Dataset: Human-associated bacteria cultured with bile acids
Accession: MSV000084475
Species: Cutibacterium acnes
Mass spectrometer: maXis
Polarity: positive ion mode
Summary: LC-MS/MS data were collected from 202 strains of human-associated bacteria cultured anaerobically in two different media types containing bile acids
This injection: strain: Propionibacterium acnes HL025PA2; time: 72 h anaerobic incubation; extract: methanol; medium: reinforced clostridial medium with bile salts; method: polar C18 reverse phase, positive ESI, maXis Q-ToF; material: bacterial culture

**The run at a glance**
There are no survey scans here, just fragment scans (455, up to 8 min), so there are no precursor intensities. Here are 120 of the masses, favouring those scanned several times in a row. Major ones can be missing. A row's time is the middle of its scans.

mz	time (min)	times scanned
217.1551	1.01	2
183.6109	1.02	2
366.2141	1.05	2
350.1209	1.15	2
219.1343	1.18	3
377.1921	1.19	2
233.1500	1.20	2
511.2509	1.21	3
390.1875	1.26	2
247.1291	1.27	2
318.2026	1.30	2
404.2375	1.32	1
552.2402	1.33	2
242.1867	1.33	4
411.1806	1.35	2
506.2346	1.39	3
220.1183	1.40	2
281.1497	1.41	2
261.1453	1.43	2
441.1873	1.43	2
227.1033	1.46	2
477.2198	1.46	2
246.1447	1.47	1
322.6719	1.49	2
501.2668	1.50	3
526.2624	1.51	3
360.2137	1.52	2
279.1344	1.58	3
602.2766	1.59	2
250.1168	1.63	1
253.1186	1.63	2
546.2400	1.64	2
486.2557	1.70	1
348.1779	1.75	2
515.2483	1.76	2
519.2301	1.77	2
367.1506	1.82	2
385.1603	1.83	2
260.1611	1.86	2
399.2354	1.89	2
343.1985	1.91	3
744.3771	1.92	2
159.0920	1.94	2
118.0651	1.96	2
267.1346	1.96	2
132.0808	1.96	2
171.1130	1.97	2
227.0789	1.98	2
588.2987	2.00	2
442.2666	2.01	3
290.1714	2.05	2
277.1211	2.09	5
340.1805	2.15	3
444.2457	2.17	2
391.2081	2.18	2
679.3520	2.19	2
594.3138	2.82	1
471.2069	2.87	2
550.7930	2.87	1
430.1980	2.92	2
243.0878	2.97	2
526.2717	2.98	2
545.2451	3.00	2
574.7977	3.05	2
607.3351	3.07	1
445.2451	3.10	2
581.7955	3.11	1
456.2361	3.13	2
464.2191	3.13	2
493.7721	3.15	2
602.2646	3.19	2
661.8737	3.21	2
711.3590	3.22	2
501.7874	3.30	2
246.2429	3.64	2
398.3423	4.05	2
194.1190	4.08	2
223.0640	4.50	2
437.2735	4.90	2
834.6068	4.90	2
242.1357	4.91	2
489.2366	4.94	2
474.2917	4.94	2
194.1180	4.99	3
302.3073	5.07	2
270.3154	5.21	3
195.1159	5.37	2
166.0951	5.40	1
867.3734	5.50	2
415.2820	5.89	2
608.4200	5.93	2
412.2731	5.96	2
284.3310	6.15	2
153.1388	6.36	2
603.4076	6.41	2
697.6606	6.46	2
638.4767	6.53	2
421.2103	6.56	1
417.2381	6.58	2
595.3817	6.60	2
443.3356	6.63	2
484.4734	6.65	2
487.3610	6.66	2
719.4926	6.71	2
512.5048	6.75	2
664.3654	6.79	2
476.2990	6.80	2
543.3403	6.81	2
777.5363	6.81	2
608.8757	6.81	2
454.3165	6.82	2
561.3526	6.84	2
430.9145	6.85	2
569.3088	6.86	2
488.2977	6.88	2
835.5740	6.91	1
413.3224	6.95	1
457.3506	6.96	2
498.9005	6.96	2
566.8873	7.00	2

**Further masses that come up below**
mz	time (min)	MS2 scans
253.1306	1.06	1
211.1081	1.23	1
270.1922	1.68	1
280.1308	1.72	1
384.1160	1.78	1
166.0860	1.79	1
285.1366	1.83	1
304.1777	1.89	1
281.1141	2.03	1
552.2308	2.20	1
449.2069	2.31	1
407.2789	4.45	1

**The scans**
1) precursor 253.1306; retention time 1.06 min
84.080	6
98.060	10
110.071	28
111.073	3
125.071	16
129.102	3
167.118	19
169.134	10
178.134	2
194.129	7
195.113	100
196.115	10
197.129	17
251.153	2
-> [M+H]+ of C11H16N4O3; a weak lead is Pro-His, O=C(O)C(Cc1cnc[nH]1)NC(=O)C1CCCN1 or something close to it. Likely class: Carboxylic acids and derivatives.
Annotated peaks: m/z 84.080 C5H10N+ | m/z 98.060 C5H8NO+ | m/z 110.071 C5H8N3+ | m/z 125.071 C6H9N2O+ | m/z 167.118 C9H15N2O+ loss of C2H2N2O2 | m/z 169.134 C9H17N2O+ loss of C2N2O2 | m/z 194.129 C10H16N3O+ loss of CHNO2 | m/z 195.113 C10H15N2O2+ loss of CH2N2O | m/z 197.129 C10H17N2O2+ loss of CN2O
Chance of each structure for C11H16N4O3 [M+H]+: Pro-His, O=C(O)C(Cc1cnc[nH]1)NC(=O)C1CCCN1 39% | Histidylproline, NC(Cc1c[nH]cn1)C(=O)N1CCCC1C(=O)O 6% | other 55%

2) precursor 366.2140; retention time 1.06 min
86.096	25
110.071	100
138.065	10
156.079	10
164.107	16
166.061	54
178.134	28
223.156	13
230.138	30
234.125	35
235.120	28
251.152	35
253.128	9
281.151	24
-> [M+H]+ of C17H27N5O4; a weak lead is CCC(C)C(N)C(=O)NC(Cc1cnc[nH]1)C(=O)N1CCCC1C(=O)O or something close to it.
Annotated peaks: m/z 86.096 C5H12N+ | m/z 110.071 C5H8N3+ | m/z 164.107 C10H14NO+ | m/z 166.061 C7H8N3O2+ | m/z 178.134 C10H16N3+ | m/z 230.138 C11H20NO4+ | m/z 235.120 C11H15N4O2+ | m/z 251.152 C14H21NO3+• | m/z 281.151 C14H21N2O4+ loss of C3H7N3

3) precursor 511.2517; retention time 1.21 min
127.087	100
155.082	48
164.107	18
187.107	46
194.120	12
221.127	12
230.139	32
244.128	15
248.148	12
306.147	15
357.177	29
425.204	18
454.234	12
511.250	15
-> [M+H]+ of C22H34N6O8; a weak lead is CC(NC(=O)C1CCCN1C(=O)CNC(=O)C1CC(O)CN1C(=O)C1CCCN1C(=O)CN)C(=O)O or something close to it. Likely class: Polypeptides.
Annotated peaks: m/z 127.087 C6H11N2O+ | m/z 155.082 C7H11N2O2+ | m/z 164.107 C10H14NO+ | m/z 187.107 C8H15N2O3+ | m/z 244.128 C10H18N3O4+ | m/z 306.147 C17H22O5+• | m/z 357.177 C15H25N4O6+ | m/z 425.204 C19H29N4O7+ loss of C3H6N2O | m/z 511.250 C22H35N6O8+ (precursor)

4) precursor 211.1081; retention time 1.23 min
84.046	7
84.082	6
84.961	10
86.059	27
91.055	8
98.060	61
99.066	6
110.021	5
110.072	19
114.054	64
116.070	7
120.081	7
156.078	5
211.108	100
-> [M+H]+ of C10H14N2O3; a weak lead is Cyclic-Pro-hyp, O=C1C2CC(O)CN2C(=O)C2CCCN12 or something close to it. Likely class: Carboxylic acids and derivatives.
Annotated peaks: m/z 84.082 C5H10N+ | m/z 86.059 C4H8NO+ | m/z 91.055 C7H7+ | m/z 98.060 C5H8NO+ | m/z 114.054 C5H8NO2+ loss of C5H7NO | m/z 116.070 C5H10NO2+ loss of C5H5NO | m/z 120.081 C8H10N+ loss of C2H5NO3 | m/z 211.108 C10H15N2O3+ (precursor)

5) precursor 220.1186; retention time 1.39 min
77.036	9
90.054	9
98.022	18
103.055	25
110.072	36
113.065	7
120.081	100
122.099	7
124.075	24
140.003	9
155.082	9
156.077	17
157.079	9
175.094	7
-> [M+H]+ of C9H17NO5, probably pantothenic acid, CC(C)(CO)C(O)C(=O)NCCC(=O)O. This scan alone may not settle the call.
Annotated peaks: m/z 90.054 C3H8NO2+ | m/z 120.081 C8H10N+ | m/z 124.075 C7H10NO+
Chance of each structure for C9H17NO5 [M+H]+: pantothenic acid, CC(C)(CO)C(O)C(=O)NCCC(=O)O 83% | other 17%

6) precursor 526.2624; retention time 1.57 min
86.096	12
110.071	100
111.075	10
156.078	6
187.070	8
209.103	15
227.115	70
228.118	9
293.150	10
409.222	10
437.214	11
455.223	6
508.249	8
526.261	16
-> Ion C22H36N7O8+, likely [M+H]+ of C22H35N7O8; structure open. Likely class: Polypeptides.
Annotated peaks: m/z 86.096 C5H12N+ | m/z 110.071 C5H8N3+ | m/z 187.070 C7H11N2O4+ | m/z 227.115 C9H15N4O3+ | m/z 293.150 C15H21N2O4+ | m/z 437.214 C19H29N6O6+ loss of C3H7NO2 | m/z 455.223 C19H31N6O7+ loss of C3H5NO | m/z 508.249 C22H34N7O7+ loss of H2O | m/z 526.261 C22H36N7O8+ (precursor)
Chance of each structure for C22H35N7O8 [M+H]+: CCC(C)C(NC(=O)CNC(=O)C(N)CCC(=O)O)C(=O)NC(Cc1cnc[nH]1)C(=O)NC(C)C(=O)O (in silico) 14% | CC(C)CC(NC(=O)CNC(=O)C(N)CCC(=O)O)C(=O)NC(Cc1cnc[nH]1)C(=O)NC(C)C(=O)O 8% | other 78%

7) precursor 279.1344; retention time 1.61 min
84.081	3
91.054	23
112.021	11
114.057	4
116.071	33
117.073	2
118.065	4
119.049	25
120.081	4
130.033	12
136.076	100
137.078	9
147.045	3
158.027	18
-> Tentative: tyrosyl-proline (C14H18N2O4, [M+H]+), NC(Cc1ccc(O)cc1)C(=O)N1CCCC1C(=O)O, or a close isomer.
Annotated peaks: m/z 84.081 C5H10N+ | m/z 91.054 C7H7+ | m/z 116.071 C5H10NO2+ | m/z 119.049 C8H7O+ | m/z 120.081 C8H10N+ | m/z 136.076 C8H10NO+ | m/z 147.045 C9H7O2+

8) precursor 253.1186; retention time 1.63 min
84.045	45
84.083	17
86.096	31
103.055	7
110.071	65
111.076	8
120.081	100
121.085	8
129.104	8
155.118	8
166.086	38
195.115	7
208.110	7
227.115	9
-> [M+H]+ of C12H16N2O4; probably Ser-phe, NC(CO)C(=O)NC(Cc1ccccc1)C(=O)O or a near isomer.
Annotated peaks: m/z 84.045 C4H6NO+ | m/z 86.096 C5H12N+ | m/z 103.055 C8H7+ | m/z 120.081 C8H10N+ | m/z 155.118 C8H15N2O+ loss of C4H2O3 | m/z 166.086 C9H12NO2+ loss of C3H5NO2
Chance of each structure for C12H16N2O4 [M+H]+: Ser-phe, NC(CO)C(=O)NC(Cc1ccccc1)C(=O)O 27% | H-Phe-Ser-OH, NC(Cc1ccccc1)C(=O)NC(CO)C(=O)O 5% | other 68%

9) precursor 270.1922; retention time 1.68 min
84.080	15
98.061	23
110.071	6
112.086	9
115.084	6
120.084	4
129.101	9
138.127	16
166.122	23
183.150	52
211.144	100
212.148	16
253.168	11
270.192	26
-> [M+H]+ of C12H23N5O2; a weak lead is cyclo(L-Leu-Arg), CC(C)CC1NC(=O)C(CCCNC(=N)N)NC1=O or something close to it.
Annotated peaks: m/z 84.080 C5H10N+ | m/z 98.061 C5H8NO+ | m/z 110.071 C5H8N3+ | m/z 112.086 C5H10N3+ | m/z 138.127 C9H16N+ | m/z 166.122 C10H16NO+ | m/z 211.144 C11H19N2O2+ loss of CH5N3 | m/z 270.192 C12H24N5O2+ (precursor)
Chance of each structure for C12H23N5O2 [M+H]+: cyclo(L-Leu-Arg), CC(C)CC1NC(=O)C(CCCNC(=N)N)NC1=O 44% | CCC(C)C1NC(=O)C(CCCNC(=N)N)NC1=O (in silico) 7% | other 49%

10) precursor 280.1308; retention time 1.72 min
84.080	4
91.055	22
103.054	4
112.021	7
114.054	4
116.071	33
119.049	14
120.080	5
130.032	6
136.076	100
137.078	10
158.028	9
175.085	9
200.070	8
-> [M+H]+ of C13H17N3O4; a weak lead is asparaginyl-phenylalanine, NC(=O)CC(N)C(=O)NC(Cc1ccccc1)C(=O)O or something close to it. Likely class: Carboxylic acids and derivatives.
Annotated peaks: m/z 84.080 C5H10N+ | m/z 91.055 C7H7+ | m/z 116.071 C5H10NO2+ | m/z 119.049 C8H7O+ | m/z 120.080 C8H10N+ | m/z 136.076 C8H10NO+ | m/z 200.070 C12H10NO2+

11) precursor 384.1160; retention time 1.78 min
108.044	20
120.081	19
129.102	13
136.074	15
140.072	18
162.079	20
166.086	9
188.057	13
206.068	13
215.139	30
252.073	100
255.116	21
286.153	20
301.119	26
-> [M+H]+ of C14H17N5O8; probably S-N6-succinyladenosine, O=C(O)CC(Nc1ncnc2c1ncn2C1OC(CO)C(O)C1O)C(=O)O or a near isomer.
Annotated peaks: m/z 108.044 C6H6NO+ | m/z 120.081 C8H10N+ | m/z 129.102 C6H13N2O+ | m/z 162.079 C9H10N2O+• | m/z 166.086 C9H12NO2+ | m/z 188.057 C8H6N5O+ | m/z 206.068 C8H8N5O2+ | m/z 252.073 C9H10N5O4+
Chance of each structure for C14H17N5O8 [M+H]+: S-N6-succinyladenosine, O=C(O)CC(Nc1ncnc2c1ncn2C1OC(CO)C(O)C1O)C(=O)O 49% | other 51%

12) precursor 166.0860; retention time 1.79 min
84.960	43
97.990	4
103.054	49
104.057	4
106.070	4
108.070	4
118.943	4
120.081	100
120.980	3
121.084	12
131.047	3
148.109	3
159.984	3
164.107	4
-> [M+H]+ of C9H11NO2, probably Phenylalanine, NC(Cc1ccccc1)C(=O)O. This scan alone may not settle the call.
Annotated peaks: m/z 103.054 C8H7+ loss of CH5NO2 | m/z 120.081 C8H10N+ phenylalanine immonium
Chance of each structure for C9H11NO2 [M+H]+: Phenylalanine, NC(Cc1ccccc1)C(=O)O 79% | other 21%

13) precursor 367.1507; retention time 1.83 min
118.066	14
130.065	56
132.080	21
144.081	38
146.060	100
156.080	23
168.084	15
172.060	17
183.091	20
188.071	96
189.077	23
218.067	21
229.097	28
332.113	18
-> C17H22N2O7, [M+H]+: 1-beta-D-Glucopyranosyl-L-tryptophan or an isomer (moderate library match). NC(Cc1cn(C2OC(CO)C(O)C(O)C2O)c2ccccc12)C(=O)O.
Annotated peaks: m/z 130.065 C9H8N+ | m/z 132.080 C9H10N+ | m/z 144.081 C10H10N+ | m/z 146.060 C9H8NO+ | m/z 172.060 C7H10NO4+ | m/z 183.091 C12H11N2+ | m/z 188.071 C11H10NO2+ | m/z 218.067 C11H10N2O3+• | m/z 229.097 C13H13N2O2+ | m/z 332.113 C17H18NO6+ loss of H2O + NH3

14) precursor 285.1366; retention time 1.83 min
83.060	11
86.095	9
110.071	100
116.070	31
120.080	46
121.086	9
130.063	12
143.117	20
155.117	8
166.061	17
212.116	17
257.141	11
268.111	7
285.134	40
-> [M+H]+ of C15H16N4O2; a weak lead is CYCLO(-HIS-PHE), O=C1NC(Cc2cnc[nH]2)C(=O)NC1Cc1ccccc1 or something close to it.
Annotated peaks: m/z 83.060 C4H7N2+ | m/z 86.095 C5H12N+ | m/z 110.071 C5H8N3+ | m/z 116.070 C5H10NO2+ | m/z 120.080 C8H10N+ | m/z 166.061 C7H8N3O2+ | m/z 257.141 C14H17N4O+ loss of CO

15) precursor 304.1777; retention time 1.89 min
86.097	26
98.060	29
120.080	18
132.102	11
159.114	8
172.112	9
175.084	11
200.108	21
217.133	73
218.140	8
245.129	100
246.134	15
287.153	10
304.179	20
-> [M+H]+ of C15H21N5O2; probably N=C(N)NCCCC1NC(=O)C(Cc2ccccc2)NC1=O or a near isomer.
Annotated peaks: m/z 86.097 C5H12N+ | m/z 98.060 C5H8NO+ | m/z 120.080 C8H10N+ | m/z 132.102 C6H14NO2+ | m/z 172.112 C12H14N+ | m/z 175.084 C8H9N5+• | m/z 200.108 C13H14NO+ | m/z 217.133 C13H17N2O+ loss of C2H5N3O | m/z 218.140 C11H16N5+ loss of C4H6O2 | m/z 245.129 C14H17N2O2+ loss of CH5N3 | m/z 304.179 C15H22N5O2+ (precursor)

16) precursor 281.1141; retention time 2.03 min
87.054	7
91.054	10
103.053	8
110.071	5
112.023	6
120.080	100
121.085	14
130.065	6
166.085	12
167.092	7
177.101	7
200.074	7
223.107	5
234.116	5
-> [M+H]+ of C13H16N2O5; a weak lead is Asp-Phe, NC(CC(=O)O)C(=O)NC(Cc1ccccc1)C(=O)O or something close to it. Likely class: Carboxylic acids and derivatives. This scan alone may not settle the call.
Annotated peaks: m/z 91.054 C7H7+ | m/z 120.080 C8H10N+ | m/z 130.065 C9H8N+ | m/z 223.107 C11H15N2O3+ loss of C2H2O2

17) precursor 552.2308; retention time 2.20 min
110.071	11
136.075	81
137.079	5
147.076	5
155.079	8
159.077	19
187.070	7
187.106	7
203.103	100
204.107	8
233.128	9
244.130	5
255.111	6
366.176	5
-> [M+H]+ of C24H33N5O10; a weak lead is CC(NC(=O)C(N)CC(=O)O)C(=O)NC(Cc1ccc(O)cc1)C(=O)N1CCCC1C(=O)NC(CO)C(=O)O or something close to it.
Annotated peaks: m/z 110.071 C5H8N3+ | m/z 136.075 C8H10NO+ | m/z 147.076 C5H11N2O3+ | m/z 159.077 C6H11N2O3+ | m/z 203.103 C8H15N2O4+ | m/z 233.128 C13H17N2O2+ | m/z 244.130 C10H18N3O4+
Chance of each structure for C24H33N5O10 [M+H]+: CC(NC(=O)C(N)CC(=O)O)C(=O)NC(Cc1ccc(O)cc1)C(=O)N1CCCC1C(=O)NC(CO)C(=O)O 7% | NCC(=O)NC(CCC(=O)O)C(=O)NC(Cc1ccc(O)cc1)C(=O)N1CCCC1C(=O)NC(CO)C(=O)O (in silico) 3% | other 90%

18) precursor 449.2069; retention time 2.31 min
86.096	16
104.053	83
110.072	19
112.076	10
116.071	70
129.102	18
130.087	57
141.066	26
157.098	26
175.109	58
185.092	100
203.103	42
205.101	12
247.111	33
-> [M+H]+ of C18H32N4O7S; a weak lead is CSCCC(NC(=O)C(NC(=O)C(N)C(C)O)C(C)O)C(=O)N1CCCC1C(=O)O or something close to it.
Annotated peaks: m/z 86.096 C5H12N+ | m/z 104.053 C4H10NS+ | m/z 110.072 C5H8N3+ | m/z 112.076 C6H10NO+ | m/z 116.071 C5H10NO2+ | m/z 129.102 C6H13N2O+ | m/z 130.087 C6H12NO2+ | m/z 141.066 C6H9N2O2+ | m/z 157.098 C7H13N2O2+ | m/z 175.109 C7H15N2O3+ | m/z 185.092 C8H13N2O3+ | m/z 203.103 C8H15N2O4+ | m/z 247.111 C10H19N2O3S+

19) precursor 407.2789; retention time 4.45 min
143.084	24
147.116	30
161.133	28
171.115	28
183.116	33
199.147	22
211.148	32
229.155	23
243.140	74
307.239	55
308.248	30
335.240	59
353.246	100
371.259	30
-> [M+H]+ of C24H38O5; a weak lead is 3-alpha-7-beta-12-keto, CC(CCC(=O)O)C1CCC2C3C(O)CC4CC(O)CCC4(C)C3CC(=O)C12C or something close to it.

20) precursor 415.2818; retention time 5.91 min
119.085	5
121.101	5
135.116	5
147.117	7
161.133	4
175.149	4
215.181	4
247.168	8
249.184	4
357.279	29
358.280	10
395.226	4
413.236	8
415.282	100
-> [M+Na]+ of C24H40O4: ChenoDeoxyCholic acid, CC(CCC(=O)O)C1CCC2C3C(O)CC4CC(O)CCC4(C)C3CCC12C, or an isomer much like it. Likely class: Steroids and steroid derivatives.
Annotated peaks: m/z 119.085 C9H11+ | m/z 121.101 C9H13+ | m/z 135.116 C10H15+ | m/z 147.117 C11H15+ | m/z 161.133 C12H17+ | m/z 215.181 C16H23+ | m/z 247.168 C16H23O2+ | m/z 357.279 C24H37O2+ | m/z 415.282 C24H40NaO4+ (precursor)

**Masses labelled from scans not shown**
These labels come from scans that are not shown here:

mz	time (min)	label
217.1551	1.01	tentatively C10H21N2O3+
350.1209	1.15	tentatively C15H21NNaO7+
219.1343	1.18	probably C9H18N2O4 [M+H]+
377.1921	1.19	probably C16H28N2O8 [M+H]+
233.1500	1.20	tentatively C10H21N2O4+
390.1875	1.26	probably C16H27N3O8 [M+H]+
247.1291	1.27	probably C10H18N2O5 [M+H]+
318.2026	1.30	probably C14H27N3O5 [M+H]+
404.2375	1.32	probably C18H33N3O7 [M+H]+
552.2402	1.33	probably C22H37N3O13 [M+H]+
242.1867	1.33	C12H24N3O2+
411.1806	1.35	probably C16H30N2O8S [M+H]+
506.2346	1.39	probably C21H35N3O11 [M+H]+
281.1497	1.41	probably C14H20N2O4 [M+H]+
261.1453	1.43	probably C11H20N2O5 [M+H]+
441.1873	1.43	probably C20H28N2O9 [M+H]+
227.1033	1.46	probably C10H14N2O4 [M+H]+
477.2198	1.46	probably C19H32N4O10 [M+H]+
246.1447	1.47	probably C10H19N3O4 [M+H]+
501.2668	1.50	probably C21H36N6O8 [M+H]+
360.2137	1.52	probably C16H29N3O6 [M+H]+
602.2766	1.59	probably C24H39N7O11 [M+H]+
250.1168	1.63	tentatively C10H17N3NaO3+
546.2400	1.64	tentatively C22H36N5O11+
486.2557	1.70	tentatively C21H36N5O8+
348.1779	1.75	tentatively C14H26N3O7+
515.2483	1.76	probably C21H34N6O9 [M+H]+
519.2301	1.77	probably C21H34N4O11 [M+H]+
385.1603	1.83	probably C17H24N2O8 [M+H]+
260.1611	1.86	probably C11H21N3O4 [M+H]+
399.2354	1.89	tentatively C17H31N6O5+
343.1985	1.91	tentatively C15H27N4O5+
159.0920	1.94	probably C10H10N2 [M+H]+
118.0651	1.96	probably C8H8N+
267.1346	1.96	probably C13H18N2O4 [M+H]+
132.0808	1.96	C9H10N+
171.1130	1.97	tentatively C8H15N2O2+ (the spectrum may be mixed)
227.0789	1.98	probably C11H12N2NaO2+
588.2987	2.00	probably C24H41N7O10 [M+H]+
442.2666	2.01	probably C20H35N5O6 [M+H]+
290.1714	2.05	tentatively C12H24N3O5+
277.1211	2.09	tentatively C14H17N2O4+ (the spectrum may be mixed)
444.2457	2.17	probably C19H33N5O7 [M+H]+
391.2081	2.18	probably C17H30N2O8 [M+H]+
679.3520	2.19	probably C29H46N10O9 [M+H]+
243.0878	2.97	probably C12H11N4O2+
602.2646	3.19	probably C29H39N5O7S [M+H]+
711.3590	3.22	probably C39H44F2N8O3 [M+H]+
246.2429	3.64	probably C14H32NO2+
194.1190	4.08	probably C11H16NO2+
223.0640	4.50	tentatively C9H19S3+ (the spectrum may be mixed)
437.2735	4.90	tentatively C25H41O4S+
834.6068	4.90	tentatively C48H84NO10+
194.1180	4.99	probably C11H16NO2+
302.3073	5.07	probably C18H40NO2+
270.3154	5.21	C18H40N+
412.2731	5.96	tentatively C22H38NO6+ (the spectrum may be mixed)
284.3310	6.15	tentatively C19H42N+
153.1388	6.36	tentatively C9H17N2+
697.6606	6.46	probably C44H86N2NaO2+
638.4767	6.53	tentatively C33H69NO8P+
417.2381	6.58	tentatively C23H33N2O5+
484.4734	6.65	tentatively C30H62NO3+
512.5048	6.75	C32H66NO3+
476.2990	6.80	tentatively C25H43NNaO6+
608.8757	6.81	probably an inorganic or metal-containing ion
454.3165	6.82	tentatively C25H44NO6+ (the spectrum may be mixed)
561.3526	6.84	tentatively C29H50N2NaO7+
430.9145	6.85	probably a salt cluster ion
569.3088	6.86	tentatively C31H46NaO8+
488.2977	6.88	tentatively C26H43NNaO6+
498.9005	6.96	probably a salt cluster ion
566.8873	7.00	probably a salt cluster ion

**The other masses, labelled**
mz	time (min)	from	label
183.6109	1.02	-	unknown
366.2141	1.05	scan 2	tentatively CCC(C)C(N)C(=O)NC(Cc1cnc[nH]1)C(=O)N1CCCC1C(=O)O or an isomer, C17H27N5O4 [M+H]+
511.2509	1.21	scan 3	tentatively CC(NC(=O)C1CCCN1C(=O)CNC(=O)C1CC(O)CN1C(=O)C1CCCN1C(=O)CN)C(=O)O or an isomer, C22H34N6O8 [M+H]+
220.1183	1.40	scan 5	likely pantothenic acid, C9H17NO5 [M+H]+
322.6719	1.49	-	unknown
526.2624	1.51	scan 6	probably C22H35N7O8 [M+H]+
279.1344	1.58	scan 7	tentatively tyrosyl-proline or an isomer, C14H18N2O4 [M+H]+
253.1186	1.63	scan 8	likely Ser-phe or an isomer, C12H16N2O4 [M+H]+
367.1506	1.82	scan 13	tentatively 1-beta-D-Glucopyranosyl-L-tryptophan or an isomer, C17H22N2O7 [M+H]+
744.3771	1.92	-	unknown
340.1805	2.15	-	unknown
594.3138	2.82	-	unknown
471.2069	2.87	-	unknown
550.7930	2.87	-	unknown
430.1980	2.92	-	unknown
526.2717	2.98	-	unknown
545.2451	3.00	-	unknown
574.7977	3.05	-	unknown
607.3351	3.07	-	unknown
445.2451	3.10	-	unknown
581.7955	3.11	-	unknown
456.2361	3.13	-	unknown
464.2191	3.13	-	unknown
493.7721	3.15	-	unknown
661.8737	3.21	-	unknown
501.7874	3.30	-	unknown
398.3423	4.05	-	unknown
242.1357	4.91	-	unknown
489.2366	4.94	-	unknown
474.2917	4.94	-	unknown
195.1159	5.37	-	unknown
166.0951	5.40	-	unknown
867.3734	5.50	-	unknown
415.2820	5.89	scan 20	ChenoDeoxyCholic acid or an isomer, C24H40O4 [M+Na]+
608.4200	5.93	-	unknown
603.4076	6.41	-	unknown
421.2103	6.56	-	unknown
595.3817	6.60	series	probably an ethoxylated polymer, one of a series 44.026 Da apart in neutral mass
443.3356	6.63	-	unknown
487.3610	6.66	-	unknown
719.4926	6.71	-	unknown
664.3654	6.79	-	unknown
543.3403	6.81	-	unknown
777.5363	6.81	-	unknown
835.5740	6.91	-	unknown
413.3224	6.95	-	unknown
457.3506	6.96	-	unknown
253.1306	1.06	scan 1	tentatively Pro-His or an isomer, C11H16N4O3 [M+H]+
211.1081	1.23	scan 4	tentatively Cyclic-Pro-hyp or an isomer, C10H14N2O3 [M+H]+
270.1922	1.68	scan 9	tentatively cyclo(L-Leu-Arg) or an isomer, C12H23N5O2 [M+H]+
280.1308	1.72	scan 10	tentatively asparaginyl-phenylalanine or an isomer, C13H17N3O4 [M+H]+
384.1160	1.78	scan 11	likely S-N6-succinyladenosine or an isomer, C14H17N5O8 [M+H]+
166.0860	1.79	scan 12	likely Phenylalanine, C9H11NO2 [M+H]+
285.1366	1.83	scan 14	tentatively CYCLO(-HIS-PHE) or an isomer, C15H16N4O2 [M+H]+
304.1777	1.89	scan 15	likely N=C(N)NCCCC1NC(=O)C(Cc2ccccc2)NC1=O or an isomer, C15H21N5O2 [M+H]+
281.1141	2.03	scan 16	tentatively Asp-Phe or an isomer, C13H16N2O5 [M+H]+
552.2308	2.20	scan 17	tentatively CC(NC(=O)C(N)CC(=O)O)C(=O)NC(Cc1ccc(O)cc1)C(=O)N1CCCC1C(=O)NC(CO)C(=O)O or an isomer, C24H33N5O10 [M+H]+
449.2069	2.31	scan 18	tentatively CSCCC(NC(=O)C(NC(=O)C(N)C(C)O)C(C)O)C(=O)N1CCCC1C(=O)O or an isomer, C18H32N4O7S [M+H]+
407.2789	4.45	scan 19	tentatively 3-alpha-7-beta-12-keto or an isomer, C24H38O5 [M+H]+

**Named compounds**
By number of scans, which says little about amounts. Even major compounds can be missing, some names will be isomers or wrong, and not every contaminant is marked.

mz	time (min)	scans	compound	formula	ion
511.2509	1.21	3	tentatively CC(NC(=O)C1CCCN1C(=O)CNC(=O)C1CC(O)CN1C(=O)C1CCCN1C(=O)CN)C(=O)O or an isomer	C22H34N6O8	[M+H]+
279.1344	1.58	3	tentatively tyrosyl-proline or an isomer	C14H18N2O4	[M+H]+
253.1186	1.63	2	likely Ser-phe or an isomer	C12H16N2O4	[M+H]+
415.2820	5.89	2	ChenoDeoxyCholic acid or an isomer	C24H40O4	[M+Na]+
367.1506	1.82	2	tentatively 1-beta-D-Glucopyranosyl-L-tryptophan or an isomer	C17H22N2O7	[M+H]+
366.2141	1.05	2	tentatively CCC(C)C(N)C(=O)NC(Cc1cnc[nH]1)C(=O)N1CCCC1C(=O)O or an isomer	C17H27N5O4	[M+H]+
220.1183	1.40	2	likely pantothenic acid	C9H17NO5	[M+H]+
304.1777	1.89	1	likely N=C(N)NCCCC1NC(=O)C(Cc2ccccc2)NC1=O or an isomer	C15H21N5O2	[M+H]+
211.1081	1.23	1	tentatively Cyclic-Pro-hyp or an isomer	C10H14N2O3	[M+H]+
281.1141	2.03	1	tentatively Asp-Phe or an isomer	C13H16N2O5	[M+H]+
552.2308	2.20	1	tentatively CC(NC(=O)C(N)CC(=O)O)C(=O)NC(Cc1ccc(O)cc1)C(=O)N1CCCC1C(=O)NC(CO)C(=O)O or an isomer	C24H33N5O10	[M+H]+
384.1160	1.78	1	likely S-N6-succinyladenosine or an isomer	C14H17N5O8	[M+H]+
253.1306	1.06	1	tentatively Pro-His or an isomer	C11H16N4O3	[M+H]+
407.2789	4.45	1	tentatively 3-alpha-7-beta-12-keto or an isomer	C24H38O5	[M+H]+
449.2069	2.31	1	tentatively CSCCC(NC(=O)C(NC(=O)C(N)C(C)O)C(C)O)C(=O)N1CCCC1C(=O)O or an isomer	C18H32N4O7S	[M+H]+
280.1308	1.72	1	tentatively asparaginyl-phenylalanine or an isomer	C13H17N3O4	[M+H]+
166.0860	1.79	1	likely Phenylalanine	C9H11NO2	[M+H]+
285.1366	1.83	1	tentatively CYCLO(-HIS-PHE) or an isomer	C15H16N4O2	[M+H]+
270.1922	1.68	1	tentatively cyclo(L-Leu-Arg) or an isomer	C12H23N5O2	[M+H]+